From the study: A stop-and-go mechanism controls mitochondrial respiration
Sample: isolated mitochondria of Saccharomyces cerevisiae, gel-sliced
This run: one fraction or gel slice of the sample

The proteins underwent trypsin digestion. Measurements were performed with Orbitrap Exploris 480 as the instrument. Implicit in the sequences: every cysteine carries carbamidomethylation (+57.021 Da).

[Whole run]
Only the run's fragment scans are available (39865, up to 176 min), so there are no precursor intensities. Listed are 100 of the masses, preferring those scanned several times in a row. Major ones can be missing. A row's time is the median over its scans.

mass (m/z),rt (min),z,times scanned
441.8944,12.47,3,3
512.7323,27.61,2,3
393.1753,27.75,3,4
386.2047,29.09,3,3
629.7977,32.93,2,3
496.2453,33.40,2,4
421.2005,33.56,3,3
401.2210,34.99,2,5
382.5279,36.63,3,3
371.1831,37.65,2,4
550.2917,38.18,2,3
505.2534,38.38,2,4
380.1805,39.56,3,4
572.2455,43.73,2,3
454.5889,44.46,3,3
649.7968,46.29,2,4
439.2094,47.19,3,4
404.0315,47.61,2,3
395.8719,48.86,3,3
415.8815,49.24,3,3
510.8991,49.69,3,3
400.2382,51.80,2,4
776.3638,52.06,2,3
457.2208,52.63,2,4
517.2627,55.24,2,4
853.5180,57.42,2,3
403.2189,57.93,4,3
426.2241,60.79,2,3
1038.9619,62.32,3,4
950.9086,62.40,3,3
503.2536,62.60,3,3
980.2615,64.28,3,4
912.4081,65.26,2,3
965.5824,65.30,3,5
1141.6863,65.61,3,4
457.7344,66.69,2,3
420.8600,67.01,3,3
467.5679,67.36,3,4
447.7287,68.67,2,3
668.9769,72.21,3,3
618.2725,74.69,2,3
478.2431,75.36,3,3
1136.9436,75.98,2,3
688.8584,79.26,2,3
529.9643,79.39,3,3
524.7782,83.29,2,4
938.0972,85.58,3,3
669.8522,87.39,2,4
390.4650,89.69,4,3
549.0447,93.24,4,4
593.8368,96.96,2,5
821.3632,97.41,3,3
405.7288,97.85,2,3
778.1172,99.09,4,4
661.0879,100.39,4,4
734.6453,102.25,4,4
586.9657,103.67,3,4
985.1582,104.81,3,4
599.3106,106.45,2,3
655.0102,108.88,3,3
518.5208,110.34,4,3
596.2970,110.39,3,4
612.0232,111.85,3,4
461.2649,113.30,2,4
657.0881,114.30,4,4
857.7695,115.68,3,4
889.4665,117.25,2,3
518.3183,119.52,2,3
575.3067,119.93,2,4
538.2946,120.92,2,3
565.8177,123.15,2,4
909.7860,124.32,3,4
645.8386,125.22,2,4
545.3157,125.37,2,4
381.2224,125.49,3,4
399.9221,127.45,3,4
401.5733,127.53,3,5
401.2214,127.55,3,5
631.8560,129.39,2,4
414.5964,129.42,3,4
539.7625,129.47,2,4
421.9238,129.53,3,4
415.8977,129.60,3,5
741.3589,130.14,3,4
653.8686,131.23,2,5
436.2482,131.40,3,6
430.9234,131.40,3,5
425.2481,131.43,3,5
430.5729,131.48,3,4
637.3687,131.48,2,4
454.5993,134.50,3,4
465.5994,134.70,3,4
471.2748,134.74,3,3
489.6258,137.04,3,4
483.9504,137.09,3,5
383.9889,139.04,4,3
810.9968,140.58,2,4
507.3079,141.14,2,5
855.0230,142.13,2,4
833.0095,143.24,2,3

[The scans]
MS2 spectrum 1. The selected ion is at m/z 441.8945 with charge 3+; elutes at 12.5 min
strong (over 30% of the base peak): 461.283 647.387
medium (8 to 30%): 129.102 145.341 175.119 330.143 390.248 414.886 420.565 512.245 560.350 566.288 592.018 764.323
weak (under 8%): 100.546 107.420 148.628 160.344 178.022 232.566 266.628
Peptide candidates:
1. KANESM(+15.99)SVASKR [very likely]
From: Mitochondrial phosphate carrier protein 2 (PIC2, P40035)
Matched peaks: y1 175.119, b6-H2O(2+) 330.143, y3 390.248, y4 461.283, b5-H2O 512.245, y5 560.350, y6 647.387, b7 764.323

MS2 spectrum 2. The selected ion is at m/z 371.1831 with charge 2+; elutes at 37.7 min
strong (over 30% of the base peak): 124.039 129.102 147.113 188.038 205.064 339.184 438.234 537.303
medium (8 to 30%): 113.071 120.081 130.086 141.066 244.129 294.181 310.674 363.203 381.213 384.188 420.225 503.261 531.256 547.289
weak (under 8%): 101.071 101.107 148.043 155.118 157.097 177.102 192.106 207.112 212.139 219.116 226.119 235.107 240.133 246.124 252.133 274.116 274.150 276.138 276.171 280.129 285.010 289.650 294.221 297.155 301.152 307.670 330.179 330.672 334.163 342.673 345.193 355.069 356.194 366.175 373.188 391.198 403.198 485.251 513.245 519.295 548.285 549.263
Peptide candidates:
1. GM(+15.99)VGSFK [near certain]
From: Mitochondrial phosphate carrier protein (MIR1, P23641)
Matched peaks: K immonium 101.107, F immonium 120.081, y1-H2O 129.102, y1-NH3 130.086, b2-CH4SO 141.066, y1 147.113, internal-VG 157.097, b2 205.064, internal-SF-CO 207.112, internal-VGS-H2O 226.119, internal-SF 235.107, b3-CH4SO 240.133, internal-VGS 244.129, a3 276.138, y2-H2O 276.171, y2 294.181, b4-CH4SO 297.155, y6-CH4SO(2+) 310.674, y6-NH3(2+) 334.163, precursor-CH4SO(2+) 339.184, y6(2+) 342.673, y3-H2O 363.203, y3 381.213, b5-CH4SO 384.188, internal-VGSF 391.198, y4-H2O 420.225, y4 438.234, y5-H2O 519.295, b6-CH4SO 531.256, y5 537.303

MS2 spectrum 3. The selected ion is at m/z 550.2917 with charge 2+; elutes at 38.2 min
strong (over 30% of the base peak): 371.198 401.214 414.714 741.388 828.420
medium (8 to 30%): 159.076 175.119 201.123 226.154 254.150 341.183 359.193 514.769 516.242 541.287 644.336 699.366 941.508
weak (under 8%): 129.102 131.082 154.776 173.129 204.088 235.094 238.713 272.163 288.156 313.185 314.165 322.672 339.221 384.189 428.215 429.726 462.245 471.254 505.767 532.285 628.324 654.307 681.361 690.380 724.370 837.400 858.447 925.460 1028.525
Peptide candidates:
1. ASLSPKDPER [near certain]
From: External NADH-ubiquinone oxidoreductase 1, mitochondrial (NDE1, P40215)
Matched peaks: a2 131.082, b2 159.076, internal-SL-CO 173.129, y1 175.119, internal-SL 201.123, internal-PK 226.154, b3-H2O 254.150, b3 272.163, internal-SLS 288.156, internal-SPK 313.185, y5(2+) 322.672, b4-H2O 341.183, b4 359.193, y6(2+) 371.198, y3-NH3 384.189, y3 401.214, y7(2+) 414.714, internal-SPKD 428.215, y8-H2O(2+) 462.245, y8(2+) 471.254, y9-H2O(2+) 505.767, y9(2+) 514.769, y4 516.242, precursor-H2O(2+) 541.287, y5 644.336, b7-H2O 681.361, b7 699.366, y6 741.388, y7 828.420, b9 925.460, y8 941.508

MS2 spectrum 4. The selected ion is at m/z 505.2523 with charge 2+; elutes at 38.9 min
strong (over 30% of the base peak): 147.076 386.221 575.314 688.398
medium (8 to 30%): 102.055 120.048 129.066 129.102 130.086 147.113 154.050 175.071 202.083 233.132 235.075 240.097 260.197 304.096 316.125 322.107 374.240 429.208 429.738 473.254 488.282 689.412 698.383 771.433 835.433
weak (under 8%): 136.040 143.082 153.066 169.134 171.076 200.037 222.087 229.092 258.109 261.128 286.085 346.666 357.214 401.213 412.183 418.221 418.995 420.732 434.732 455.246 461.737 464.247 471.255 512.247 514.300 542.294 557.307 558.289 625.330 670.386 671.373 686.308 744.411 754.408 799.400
Peptide candidates:
1. SSM(+15.99)LSNNIK [near certain]
From: Small ribosomal subunit protein uS9m (MRPS9, P38120)
Matched peaks: y1-H2O 129.102, y1-NH3 130.086, a2 147.076, y1 147.113, b2 175.071, internal-SN 202.083, internal-NN 229.092, internal-M(+15.99)L-CO 233.132, internal-SM(+15.99) 235.075, b3-CH4SO 258.109, y2 260.197, internal-M(+15.99)L 261.128, b3-H2O 304.096, internal-SNN 316.125, b3 322.107, y3-NH3 357.214, y3 374.240, y7-CH4SO(2+) 386.221, y7(2+) 418.221, internal-LSNN 429.208, y8-CH4SO(2+) 429.738, y8(2+) 461.737, y4-NH3 471.255, precursor-CH4SO(2+) 473.254, y4 488.282, y5-H2O 557.307, y5-NH3 558.289, y5 575.314, y6-H2O 670.386, y6-NH3 671.373, b7-CH4SO 686.308, y6 688.398, y7-CH4SO 771.433, b8-CH4SO 799.400, y7 835.433

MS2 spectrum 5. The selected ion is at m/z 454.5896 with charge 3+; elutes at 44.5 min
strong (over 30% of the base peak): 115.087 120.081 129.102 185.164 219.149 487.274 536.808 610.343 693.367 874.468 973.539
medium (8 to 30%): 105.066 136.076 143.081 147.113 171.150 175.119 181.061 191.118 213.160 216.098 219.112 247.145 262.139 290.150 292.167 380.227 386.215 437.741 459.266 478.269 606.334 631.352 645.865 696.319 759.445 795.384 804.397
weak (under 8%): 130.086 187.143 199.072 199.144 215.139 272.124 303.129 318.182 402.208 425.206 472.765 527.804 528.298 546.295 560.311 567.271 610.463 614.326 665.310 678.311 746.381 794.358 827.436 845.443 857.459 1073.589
Peptide candidates:
1. AAFVVDKARQEK [near certain]
From: Prohibitin-2 (PHB2, P50085)
Matched peaks: a2 115.087, F immonium 120.081, y1-H2O 129.102, y1-NH3 130.086, b2 143.081, y1 147.113, internal-VV-CO 171.150, internal-AF-CO 191.118, internal-VV 199.144, internal-AF 219.112, internal-FV-CO 219.149, internal-FV 247.145, b3 290.150, internal-AFV 318.182, y6(2+) 380.227, y7(2+) 437.741, y8-H2O(2+) 478.269, y8(2+) 487.274, y9-H2O(2+) 527.804, y9-NH3(2+) 528.298, y9(2+) 536.808, y4 560.311, y10(2+) 610.343, y5-NH3 614.326, y5 631.352, y11(2+) 645.865, y6 759.445, y7 874.468, y8 973.539

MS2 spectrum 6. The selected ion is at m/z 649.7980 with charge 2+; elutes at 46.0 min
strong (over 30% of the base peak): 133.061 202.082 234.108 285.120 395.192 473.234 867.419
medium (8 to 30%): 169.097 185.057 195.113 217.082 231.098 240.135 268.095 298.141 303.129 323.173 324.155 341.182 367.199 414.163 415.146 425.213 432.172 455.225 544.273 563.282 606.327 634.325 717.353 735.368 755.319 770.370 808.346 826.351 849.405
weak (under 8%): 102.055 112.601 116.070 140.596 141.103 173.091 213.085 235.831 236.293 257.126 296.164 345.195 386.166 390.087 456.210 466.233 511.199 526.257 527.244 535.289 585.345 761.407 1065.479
Peptide candidates:
1. SNTEPPEAPAATN [near certain]
From: Mitochondrial inner membrane m-AAA protease component YTA10 (AFG3, P39925)
Matched peaks: E immonium 102.055, y1 133.061, internal-AP-CO 141.103, internal-AP 169.097, internal-AT 173.091, b2-NH3 185.057, internal-PP 195.113, b2 202.082, internal-TE-H2O 213.085, y2-NH3 217.082, internal-TE 231.098, y2 234.108, internal-APA 240.135, b3-H2O 285.120, internal-PEA 298.141, b3 303.129, internal-EPP 324.155, internal-PAAT 341.182, internal-PPEA 395.192, b4-H2O 414.163, b4-NH3 415.146, b4 432.172, y5-H2O 455.225, y5-NH3 456.210, y5 473.234, y6-H2O 526.257, y6-NH3 527.244, y6 544.273, internal-PPEAPA 563.282, b7 755.319, y8 770.370, b8-H2O 808.346, b8 826.351, y9-H2O 849.405, y9 867.419, b11 1065.479

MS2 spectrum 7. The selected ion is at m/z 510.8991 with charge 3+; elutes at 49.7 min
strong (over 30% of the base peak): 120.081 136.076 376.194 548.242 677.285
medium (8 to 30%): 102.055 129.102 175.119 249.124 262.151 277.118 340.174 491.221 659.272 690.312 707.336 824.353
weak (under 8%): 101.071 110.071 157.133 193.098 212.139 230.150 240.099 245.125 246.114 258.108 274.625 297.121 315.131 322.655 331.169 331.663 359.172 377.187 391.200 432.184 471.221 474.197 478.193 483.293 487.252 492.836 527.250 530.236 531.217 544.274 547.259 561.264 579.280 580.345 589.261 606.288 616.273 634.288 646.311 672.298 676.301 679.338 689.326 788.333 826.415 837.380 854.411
Peptide candidates:
1. TKEQGYFEGN(+0.98)NSR [very likely]
2. TKEQGYFEGNN(+0.98)SR [long shot]
From: Mitochondrial inner membrane m-AAA protease component YTA12 (YTA12, P40341)
Matched peaks for the first candidate: Q immonium 101.071, E immonium 102.055, F immonium 120.081, Y immonium 136.076, y1 175.119, b2-H2O 212.139, b2 230.150, internal-EQ-H2O 240.099, y2-NH3 245.125, y4(2+) 246.114, internal-FE-CO 249.124, internal-EQ 258.108, y2 262.151, y5(2+) 274.625, internal-FE 277.118, internal-EQG-H2O 297.121, internal-EQG 315.131, y3-NH3 359.172, y3 376.194, y4-NH3 474.197, internal-EQGY 478.193, b4 487.252, y4 491.221, b5-NH3 527.250, y5-H2O 530.236, y5-NH3 531.217, b5 544.274, y5 548.242, y6-H2O 659.272, y6 677.285, a6 679.338, b6-H2O 689.326, b6-NH3 690.312, b6 707.336, y7 824.353, a7 826.415, b7-NH3 837.380, b7 854.411

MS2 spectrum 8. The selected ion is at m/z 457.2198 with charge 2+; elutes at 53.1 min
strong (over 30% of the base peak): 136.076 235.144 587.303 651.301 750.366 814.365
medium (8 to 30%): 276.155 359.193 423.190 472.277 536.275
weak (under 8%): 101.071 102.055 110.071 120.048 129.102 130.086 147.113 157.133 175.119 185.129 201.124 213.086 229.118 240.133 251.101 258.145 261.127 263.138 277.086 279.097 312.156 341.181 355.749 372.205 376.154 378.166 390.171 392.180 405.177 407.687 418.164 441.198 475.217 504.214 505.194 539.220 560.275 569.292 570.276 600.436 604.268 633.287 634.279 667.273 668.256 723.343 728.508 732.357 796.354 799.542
Peptide candidates:
1. VYDLM(+15.99)EK [near certain]
From: Alcohol dehydrogenase 3, mitochondrial (ADH3, P07246)
Matched peaks: E immonium 102.055, y1-H2O 129.102, y1-NH3 130.086, Y immonium 136.076, y1 147.113, internal-DL-CO 201.124, internal-DL 229.118, a2 235.144, internal-YD-CO 251.101, y2-H2O 258.145, internal-LM(+15.99) 261.127, b2 263.138, y2 276.155, internal-M(+15.99)E 277.086, internal-YD 279.097, y3-CH4SO 359.193, internal-DLM(+15.99) 376.154, b3 378.166, internal-LM(+15.99)E 390.171, internal-YDL 392.180, y3-H2O 405.177, y6(2+) 407.687, y3 423.190, y4-CH4SO 472.277, internal-DLM(+15.99)E 505.194, y4 536.275, internal-YDLM(+15.99) 539.220, y5-CH4SO 587.303, y5-H2O 633.287, y5-NH3 634.279, y5 651.301, y6-CH4SO 750.366, y6-H2O 796.354, y6 814.365

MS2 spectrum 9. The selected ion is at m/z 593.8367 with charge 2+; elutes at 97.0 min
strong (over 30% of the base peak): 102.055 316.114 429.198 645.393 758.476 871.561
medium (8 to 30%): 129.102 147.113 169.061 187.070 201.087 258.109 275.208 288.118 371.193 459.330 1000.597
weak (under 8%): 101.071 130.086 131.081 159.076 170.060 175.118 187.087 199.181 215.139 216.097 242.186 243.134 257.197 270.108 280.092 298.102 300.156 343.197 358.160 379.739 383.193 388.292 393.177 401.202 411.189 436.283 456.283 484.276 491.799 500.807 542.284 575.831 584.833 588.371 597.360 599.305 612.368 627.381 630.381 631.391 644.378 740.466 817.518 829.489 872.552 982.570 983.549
Peptide candidates:
1. DAEILAKIAKD [very likely]
From: 10 kDa heat shock protein, mitochondrial (HSP10, P38910)
Matched peaks: E immonium 102.055, a2 159.076, b2-H2O 169.061, b2 187.070, internal-AE 201.087, internal-EI-CO 215.139, internal-KI 242.186, internal-EI 243.134, a3 288.118, b3-H2O 298.102, b3 316.114, y7(2+) 379.739, a4 401.202, b4-H2O 411.189, b4 429.198, y8(2+) 436.283, y9-H2O(2+) 491.799, y9(2+) 500.807, b5 542.284, precursor-H2O(2+) 584.833, y6-H2O 627.381, y6 645.393, y7-H2O 740.466, y7 758.476, y8 871.561, y9 1000.597

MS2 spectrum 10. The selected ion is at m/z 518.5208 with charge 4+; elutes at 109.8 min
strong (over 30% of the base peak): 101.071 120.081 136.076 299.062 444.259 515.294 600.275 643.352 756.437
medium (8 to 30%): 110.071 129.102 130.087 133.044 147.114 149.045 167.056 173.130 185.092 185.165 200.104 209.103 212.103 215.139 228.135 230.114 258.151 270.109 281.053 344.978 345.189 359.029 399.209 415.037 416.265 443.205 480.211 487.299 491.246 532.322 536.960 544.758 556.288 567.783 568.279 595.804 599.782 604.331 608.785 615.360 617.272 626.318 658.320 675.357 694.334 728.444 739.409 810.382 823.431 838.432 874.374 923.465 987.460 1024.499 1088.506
Peptide candidates:
1. RSTVAQLVQTLEQHDAM(+15.99)K [near certain]
From: ATP synthase subunit alpha, mitochondrial (ATP1, P07251)
Matched peaks: Q immonium 101.071, H immonium 110.071, y1-H2O 129.102, y1-NH3 130.087, y1 147.114, internal-AQ 200.104, internal-QT-H2O 212.103, internal-TL 215.139, internal-VQ 228.135, internal-QT 230.114, b5(2+) 258.151, b3 345.189, a4 416.265, b4 444.259, y4 480.211, a5 487.299, b5 515.294, y9(2+) 544.758, y10-H2O(2+) 599.782, y10-NH3(2+) 600.275, y10(2+) 608.785, a6 615.360, y5 617.272, y11-CH4SO(2+) 626.318, b6 643.352, y11(2+) 658.320, a7 728.444, b7-NH3 739.409, b7 756.437, y7 874.374, y8-CH4SO 923.465, y8 987.460, y9 1088.506

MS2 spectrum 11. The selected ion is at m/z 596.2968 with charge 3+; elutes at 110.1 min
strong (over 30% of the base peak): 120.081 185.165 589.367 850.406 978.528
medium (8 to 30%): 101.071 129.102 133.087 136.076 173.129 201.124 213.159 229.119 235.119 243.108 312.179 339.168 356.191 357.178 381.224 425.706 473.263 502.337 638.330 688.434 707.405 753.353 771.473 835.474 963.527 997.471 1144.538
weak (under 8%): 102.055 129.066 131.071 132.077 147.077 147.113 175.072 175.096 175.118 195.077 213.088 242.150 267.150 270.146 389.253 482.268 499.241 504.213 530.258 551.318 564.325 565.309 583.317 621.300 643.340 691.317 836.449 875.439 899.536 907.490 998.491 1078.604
Peptide candidates:
1. SSLNQLFFPDQEPHK [near certain]
From: Mitochondrial oxaloacetate transport protein (OAC1, P32332)
Matched peaks: Q immonium 101.071, E immonium 102.055, F immonium 120.081, y1-H2O 129.102, a2 147.077, y1 147.113, internal-SL-CO 173.129, b2 175.072, internal-SL 201.124, internal-PD 213.088, internal-PH 235.119, internal-QL 242.150, internal-NQ 243.108, b3-H2O 270.146, internal-LNQ 356.191, y3 381.224, y7(2+) 425.706, y8(2+) 499.241, b5 530.258, y5-NH3 621.300, y5 638.330, b6 643.340, y6 753.353, y7 850.406, y8 997.471, y9 1144.538
Probably co-isolated: DLQM(+15.99)VSLTLR (2+, m/z 596.32): y1 175.118, b2 229.119, b3 357.178, y3 389.253, y4 502.337, b4 504.213, y5 589.367, y6 688.434, y7 835.474, y8 963.527

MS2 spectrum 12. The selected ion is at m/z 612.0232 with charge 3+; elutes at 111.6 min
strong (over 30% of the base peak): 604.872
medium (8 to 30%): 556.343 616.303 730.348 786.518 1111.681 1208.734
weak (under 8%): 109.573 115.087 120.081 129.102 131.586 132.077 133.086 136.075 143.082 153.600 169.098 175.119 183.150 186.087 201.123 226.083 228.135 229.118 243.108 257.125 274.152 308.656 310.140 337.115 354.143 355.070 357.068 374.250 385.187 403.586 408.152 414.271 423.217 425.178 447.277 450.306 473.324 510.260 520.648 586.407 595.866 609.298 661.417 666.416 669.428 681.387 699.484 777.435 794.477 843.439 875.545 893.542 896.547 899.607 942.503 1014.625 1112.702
Peptide candidates:
1. AANQGALPPDLSLIVKAR [near certain]
From: Cytochrome c1, heme protein, mitochondrial (CYT1, P07143)
Matched peaks: a2 115.087, b2 143.082, y1 175.119, internal-AN 186.087, internal-LS 201.123, internal-DL 229.118, internal-NQ 243.108, b3 257.125, internal-PPD 310.140, y3 374.250, b4 385.187, b5-NH3 425.178, y8(2+) 450.306, y4 473.324, internal-PPDLS 510.260, y10(2+) 556.343, y5 586.407, y11-H2O(2+) 595.866, y11(2+) 604.872, b7-NH3 609.298, y12(2+) 661.417, y6 699.484, y7 786.518, y8 899.607, y9 1014.625, y10 1111.681, y11 1208.734

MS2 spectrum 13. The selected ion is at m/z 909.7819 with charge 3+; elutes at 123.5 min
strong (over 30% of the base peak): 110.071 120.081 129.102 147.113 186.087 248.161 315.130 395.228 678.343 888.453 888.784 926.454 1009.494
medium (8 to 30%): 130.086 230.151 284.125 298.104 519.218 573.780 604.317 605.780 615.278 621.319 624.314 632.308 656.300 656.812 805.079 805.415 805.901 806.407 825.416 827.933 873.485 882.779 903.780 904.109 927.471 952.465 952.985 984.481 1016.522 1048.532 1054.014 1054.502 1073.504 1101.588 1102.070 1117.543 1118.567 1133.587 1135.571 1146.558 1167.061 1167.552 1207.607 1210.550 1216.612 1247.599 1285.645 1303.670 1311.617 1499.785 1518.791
Peptide candidates:
1. ANEFGIKLEDVSITHM(+15.99)TFGPEFTK [near certain]
From: Prohibitin-1 (PHB1, P40961)
Matched peaks: H immonium 110.071, F immonium 120.081, y1-H2O 129.102, y1-NH3 130.086, y1 147.113, b2 186.087, y2-H2O 230.151, y2 248.161, internal-GPE 284.125, b3-NH3 298.104, b3 315.130, y3 395.228, b5 519.218, y10-CH4SO(2+) 573.780, y10(2+) 605.780, b6-NH3 615.278, y5 621.319, b6 632.308, y11(2+) 656.300, y6 678.343, y21(3+) 805.079, y21(3+) 13C 805.415, y14(2+) 805.901, y14(2+) 13C 806.407, y7 825.416, b15(2+) 827.933, b8 873.485, precursor-CH4SO(3+) 888.453, precursor-CH4SO(3+) 13C 888.784, precursor-H2O(3+) 903.780, precursor-NH3(3+) 904.109, y8 926.454, y17(2+) 984.481, y9-CH4SO 1009.494, y18-CH4SO(2+) 1016.522, y18(2+) 1048.532, b19(2+) 1054.014, y9 1073.504, b10 1117.543, y20(2+) 1133.587, y10-CH4SO 1146.558, b21(2+) 1167.061, y10 1210.550, b11 1216.612, y11-CH4SO 1247.599, b12-H2O 1285.645, b12 1303.670, y11 1311.617, b14-H2O 1499.785

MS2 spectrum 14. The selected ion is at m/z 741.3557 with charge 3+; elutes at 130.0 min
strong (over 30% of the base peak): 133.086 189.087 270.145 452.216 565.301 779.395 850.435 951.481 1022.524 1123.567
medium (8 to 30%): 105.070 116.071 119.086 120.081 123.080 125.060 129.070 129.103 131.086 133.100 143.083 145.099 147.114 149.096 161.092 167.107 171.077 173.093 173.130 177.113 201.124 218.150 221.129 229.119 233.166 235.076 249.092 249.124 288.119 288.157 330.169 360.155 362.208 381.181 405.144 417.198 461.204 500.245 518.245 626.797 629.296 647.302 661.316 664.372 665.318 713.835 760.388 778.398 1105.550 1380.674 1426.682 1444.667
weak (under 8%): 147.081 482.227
Peptide candidates:
1. STVETFISSM(+15.99)TATADVLAM(+31.99)AK [very likely]
From: Cytochrome b-c1 complex subunit Rieske, mitochondrial (RIP1, P08067)
Matched peaks: F immonium 120.081, y1-H2O 129.103, internal-TA-CO 145.099, y1 147.114, a2 161.092, b2-H2O 171.077, internal-TA 173.093, b2 189.087, y2-NH3 201.124, y2 218.150, internal-TF-CO 221.129, internal-VE 229.119, internal-SM(+15.99) 235.076, internal-M(+15.99)T 249.092, internal-TF 249.124, b3-H2O 270.145, internal-TAD 288.119, b3 288.157, internal-TFI 362.208, y3 381.181, b4 417.198, y4 452.216, b5 518.245, y5 565.301, y12-H2O(2+) 626.797, b6-H2O 647.302, y6 664.372, b6 665.318, y14-H2O(2+) 713.835, b7-H2O 760.388, b7 778.398, y7 779.395, y8 850.435, y9 951.481, y10 1022.524, y11-H2O 1105.550, y11 1123.567, y14-CH4SO 1380.674, y14 1444.667

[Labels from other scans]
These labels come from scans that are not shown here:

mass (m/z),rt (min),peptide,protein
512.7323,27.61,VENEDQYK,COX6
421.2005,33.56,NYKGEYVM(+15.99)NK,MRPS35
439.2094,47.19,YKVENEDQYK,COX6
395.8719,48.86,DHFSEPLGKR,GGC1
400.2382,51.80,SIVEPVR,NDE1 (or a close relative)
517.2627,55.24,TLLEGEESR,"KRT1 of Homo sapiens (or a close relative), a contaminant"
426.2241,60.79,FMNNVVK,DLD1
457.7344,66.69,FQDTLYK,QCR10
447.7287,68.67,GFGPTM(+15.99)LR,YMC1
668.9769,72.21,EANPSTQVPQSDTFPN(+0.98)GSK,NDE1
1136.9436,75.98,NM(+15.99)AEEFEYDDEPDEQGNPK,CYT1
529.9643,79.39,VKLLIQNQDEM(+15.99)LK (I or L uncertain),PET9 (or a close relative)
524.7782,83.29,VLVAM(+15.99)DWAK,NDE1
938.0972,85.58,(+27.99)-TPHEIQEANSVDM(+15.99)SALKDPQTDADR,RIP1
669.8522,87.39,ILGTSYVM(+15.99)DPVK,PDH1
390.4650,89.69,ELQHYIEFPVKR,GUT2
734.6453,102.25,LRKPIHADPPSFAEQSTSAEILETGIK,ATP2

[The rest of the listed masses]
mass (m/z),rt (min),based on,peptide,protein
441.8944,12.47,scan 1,KANESM(+15.99)SVASKR,PIC2
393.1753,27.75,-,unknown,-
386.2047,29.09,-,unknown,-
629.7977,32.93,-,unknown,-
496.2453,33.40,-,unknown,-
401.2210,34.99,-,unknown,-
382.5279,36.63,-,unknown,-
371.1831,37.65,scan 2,GM(+15.99)VGSFK,MIR1
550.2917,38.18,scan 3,ASLSPKDPER,NDE1
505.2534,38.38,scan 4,SSM(+15.99)LSNNIK,MRPS9
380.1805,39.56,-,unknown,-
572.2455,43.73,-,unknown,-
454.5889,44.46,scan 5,AAFVVDKARQEK,PHB2
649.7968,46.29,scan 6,SNTEPPEAPAATN,AFG3
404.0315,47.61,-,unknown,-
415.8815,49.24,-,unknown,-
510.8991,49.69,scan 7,TKEQGYFEGN(+0.98)NSR (site uncertain),YTA12
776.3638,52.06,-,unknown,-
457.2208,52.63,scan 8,VYDLM(+15.99)EK,ADH3
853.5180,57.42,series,"probably an ethoxylated polymer, one of a series with steps of C2H4O",-
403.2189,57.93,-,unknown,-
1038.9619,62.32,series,"probably an ethoxylated polymer, one of a series with steps of C2H4O",-
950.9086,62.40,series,"probably an ethoxylated polymer, one of a series with steps of C2H4O",-
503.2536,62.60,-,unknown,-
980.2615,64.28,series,"probably an ethoxylated polymer, one of a series with steps of C2H4O",-
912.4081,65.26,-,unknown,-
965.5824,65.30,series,"probably an ethoxylated polymer, one of a series with steps of C2H4O",-
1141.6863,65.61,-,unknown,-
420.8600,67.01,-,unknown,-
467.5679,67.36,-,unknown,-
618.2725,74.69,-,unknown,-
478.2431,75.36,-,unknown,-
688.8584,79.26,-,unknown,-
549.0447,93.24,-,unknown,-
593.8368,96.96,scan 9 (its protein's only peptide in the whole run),DAEILAKIAKD,HSP10 (rests on one peptide)
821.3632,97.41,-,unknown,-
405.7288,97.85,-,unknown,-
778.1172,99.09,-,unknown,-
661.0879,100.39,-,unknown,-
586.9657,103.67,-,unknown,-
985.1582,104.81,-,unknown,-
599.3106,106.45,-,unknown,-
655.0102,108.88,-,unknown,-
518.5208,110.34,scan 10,RSTVAQLVQTLEQHDAM(+15.99)K,ATP1
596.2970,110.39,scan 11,SSLNQLFFPDQEPHK,OAC1
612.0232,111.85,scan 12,AANQGALPPDLSLIVKAR,CYT1
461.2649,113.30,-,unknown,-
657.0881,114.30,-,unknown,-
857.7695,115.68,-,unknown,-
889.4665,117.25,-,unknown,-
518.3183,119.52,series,"probably an ethoxylated polymer, one of a series with steps of C2H4O",-
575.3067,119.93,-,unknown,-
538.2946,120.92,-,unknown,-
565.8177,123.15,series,"probably an ethoxylated polymer, one of a series with steps of C2H4O",-
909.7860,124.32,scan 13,ANEFGIKLEDVSITHM(+15.99)TFGPEFTK,PHB1
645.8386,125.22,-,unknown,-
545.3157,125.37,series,"probably an ethoxylated polymer, one of a series with steps of C2H4O",-
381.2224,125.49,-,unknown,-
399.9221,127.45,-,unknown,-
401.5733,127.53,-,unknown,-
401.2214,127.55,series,"probably an ethoxylated polymer, one of a series with steps of C2H4O",-
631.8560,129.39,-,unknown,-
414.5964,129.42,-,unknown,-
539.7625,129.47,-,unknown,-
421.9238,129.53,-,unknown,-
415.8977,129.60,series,"probably an ethoxylated polymer, one of a series with steps of C2H4O",-
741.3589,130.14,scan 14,STVETFISSM(+15.99)TATADVLAM(+31.99)AK,RIP1
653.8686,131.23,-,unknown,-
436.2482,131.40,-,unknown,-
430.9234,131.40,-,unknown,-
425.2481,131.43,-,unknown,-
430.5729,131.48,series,"probably an ethoxylated polymer, one of a series with steps of C2H4O",-
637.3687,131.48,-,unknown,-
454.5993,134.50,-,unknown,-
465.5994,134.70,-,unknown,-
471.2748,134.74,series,"probably an ethoxylated polymer, one of a series with steps of C2H4O",-
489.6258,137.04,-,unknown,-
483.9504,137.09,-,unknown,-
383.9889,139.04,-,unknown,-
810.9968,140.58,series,"probably an ethoxylated polymer, one of a series with steps of C2H4O",-
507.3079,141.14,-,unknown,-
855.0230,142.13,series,"probably an ethoxylated polymer, one of a series with steps of C2H4O",-
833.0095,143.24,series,"probably an ethoxylated polymer, one of a series with steps of C2H4O",-

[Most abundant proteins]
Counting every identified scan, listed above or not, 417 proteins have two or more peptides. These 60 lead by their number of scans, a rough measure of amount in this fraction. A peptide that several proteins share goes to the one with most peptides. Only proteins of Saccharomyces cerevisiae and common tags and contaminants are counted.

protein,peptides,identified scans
"ADP,ATP carrier protein 2 (PET9, P18239)",110,622
"Cytochrome b-c1 complex subunit 2, mitochondrial (QCR2, P07257)",107,535
"Probable 2-methylcitrate dehydratase (PDH1, Q12428)",88,417
"Cytochrome b-c1 complex subunit 1, mitochondrial (COR1, P07256)",89,368
"Mitochondrial inner membrane m-AAA protease component YTA12 (YTA12, P40341)",83,268
"Cytochrome b-c1 complex subunit 7, mitochondrial (QCR7, P00128)",30,263
"Prohibitin-2 (PHB2, P50085)",62,257
"ATP synthase subunit beta, mitochondrial (ATP2, P00830)",58,246
"ATP synthase subunit alpha, mitochondrial (ATP1, P07251)",63,231
"Cytochrome b-c1 complex subunit Rieske, mitochondrial (RIP1, P08067)",40,224
"Cytochrome c1, heme protein, mitochondrial (CYT1, P07143)",33,223
"Prohibitin-1 (PHB1, P40961)",52,213
"Dihydrolipoyllysine-residue succinyltransferase component of 2-oxoglutarate dehydrogenase complex, mitochondrial (KGD2, P19262)",57,194
"Cytochrome c oxidase subunit 13, mitochondrial (COX13, P32799)",22,172
"External NADH-ubiquinone oxidoreductase 1, mitochondrial (NDE1, P40215)",58,164
"Succinate/fumarate mitochondrial transporter (SFC1, P33303)",34,155
"Mitochondrial escape protein 2 (YME2, P32843)",68,152
"D-lactate dehydrogenase [cytochrome] 1, mitochondrial (DLD1, P32891)",53,143
"Mitochondrial inner membrane m-AAA protease component YTA10 (AFG3, P39925)",43,123
"Mitochondrial phosphate carrier protein (MIR1, P23641)",39,118
"Plasma membrane ATPase 1 (PMA1, P05030)",51,113
"Cytochrome c oxidase subunit 5A, mitochondrial (COX5A, P00424)",28,112
"Cytochrome c oxidase subunit 4, mitochondrial (COX4, P04037)",28,108
"Mitochondrial 2-oxodicarboxylate carrier 1 (ODC1, Q03028)",32,104
"Alcohol dehydrogenase 3, mitochondrial (ADH3, P07246)",37,102
"Rotenone-insensitive NADH-ubiquinone oxidoreductase, mitochondrial (NDI1, P32340)",37,99
"Cytochrome c oxidase subunit 2 (COX2, P00410)",19,96
"Trypsin (P00761, Sus scrofa), a common contaminant",12,92
"Cytochrome b-c1 complex subunit 10, mitochondrial (QCR10, P37299)",12,91
"Cytochrome c oxidase subunit 6, mitochondrial (COX6, P00427)",19,81
"Succinate dehydrogenase [ubiquinone] flavoprotein subunit, mitochondrial (SDH1, Q00711)",33,79
"Small ribosomal subunit protein bS1m (MRP51, Q02950)",37,77
"Single-stranded DNA-binding protein RIM1, mitochondrial (RIM1, P32445)",22,76
"Fatty acid synthase subunit alpha (FAS2, P19097)",63,74
"Small ribosomal subunit protein uS4m (NAM9, P27929)",42,73
"Glycerol-3-phosphate dehydrogenase, mitochondrial (GUT2, P32191)",38,73
"ATP synthase subunit gamma, mitochondrial (ATP3, P38077)",27,68
"Keratin, type II cytoskeletal 1 (KRT1, P04264, Homo sapiens), a common contaminant",37,67
"Cytochrome b-c1 complex subunit 8, mitochondrial (QCR8, P08525)",13,67
"Alanine--glyoxylate aminotransferase 1 (AGX1, P43567)",25,66
"2-oxoglutarate dehydrogenase, mitochondrial (KGD1, P20967)",35,62
"Citrate synthase, mitochondrial (CIT1, P00890)",32,61
"Small ribosomal subunit protein uS2m (MRP4, P32902)",25,61
"ATP synthase subunit 5, mitochondrial (ATP5, P09457)",20,61
"MICOS complex subunit MIC60 (MIC60, P36112)",35,58
"Small ribosomal subunit protein uS9m (MRPS9, P38120)",23,58
"Aconitate hydratase, mitochondrial (ACO1, P19414)",35,56
"Potassium-activated aldehyde dehydrogenase, mitochondrial (ALD4, P46367)",29,55
"Small ribosomal subunit protein mS43 (MRP1, P10662)",24,55
"Mitochondrial GTP/GDP carrier protein 1 (GGC1, P38988)",24,55
"Succinate dehydrogenase [ubiquinone] iron-sulfur subunit, mitochondrial (SDH2, P21801)",26,54
"Acyl-coenzyme A oxidase (POX1, P13711)",37,53
"ATP synthase subunit d, mitochondrial (ATP7, P30902)",24,53
"Small ribosomal subunit protein mS23 (RSM25, P40496)",21,52
"Keratin, type I cytoskeletal 10 (KRT10, P13645, Homo sapiens), a common contaminant",31,50
"MIOREX complex component 9 (MRX9, Q07349)",24,49
"PUP1 protein homolog (YIL077C, P40508)",24,49
"High-affinity hexose transporter HXT6 (HXT6, P39003)",16,49
"Cytochrome c oxidase subunit 9, mitochondrial (COX9, P07255)",11,49
"Small ribosomal subunit protein mS45 (MRPS35, P53292)",24,48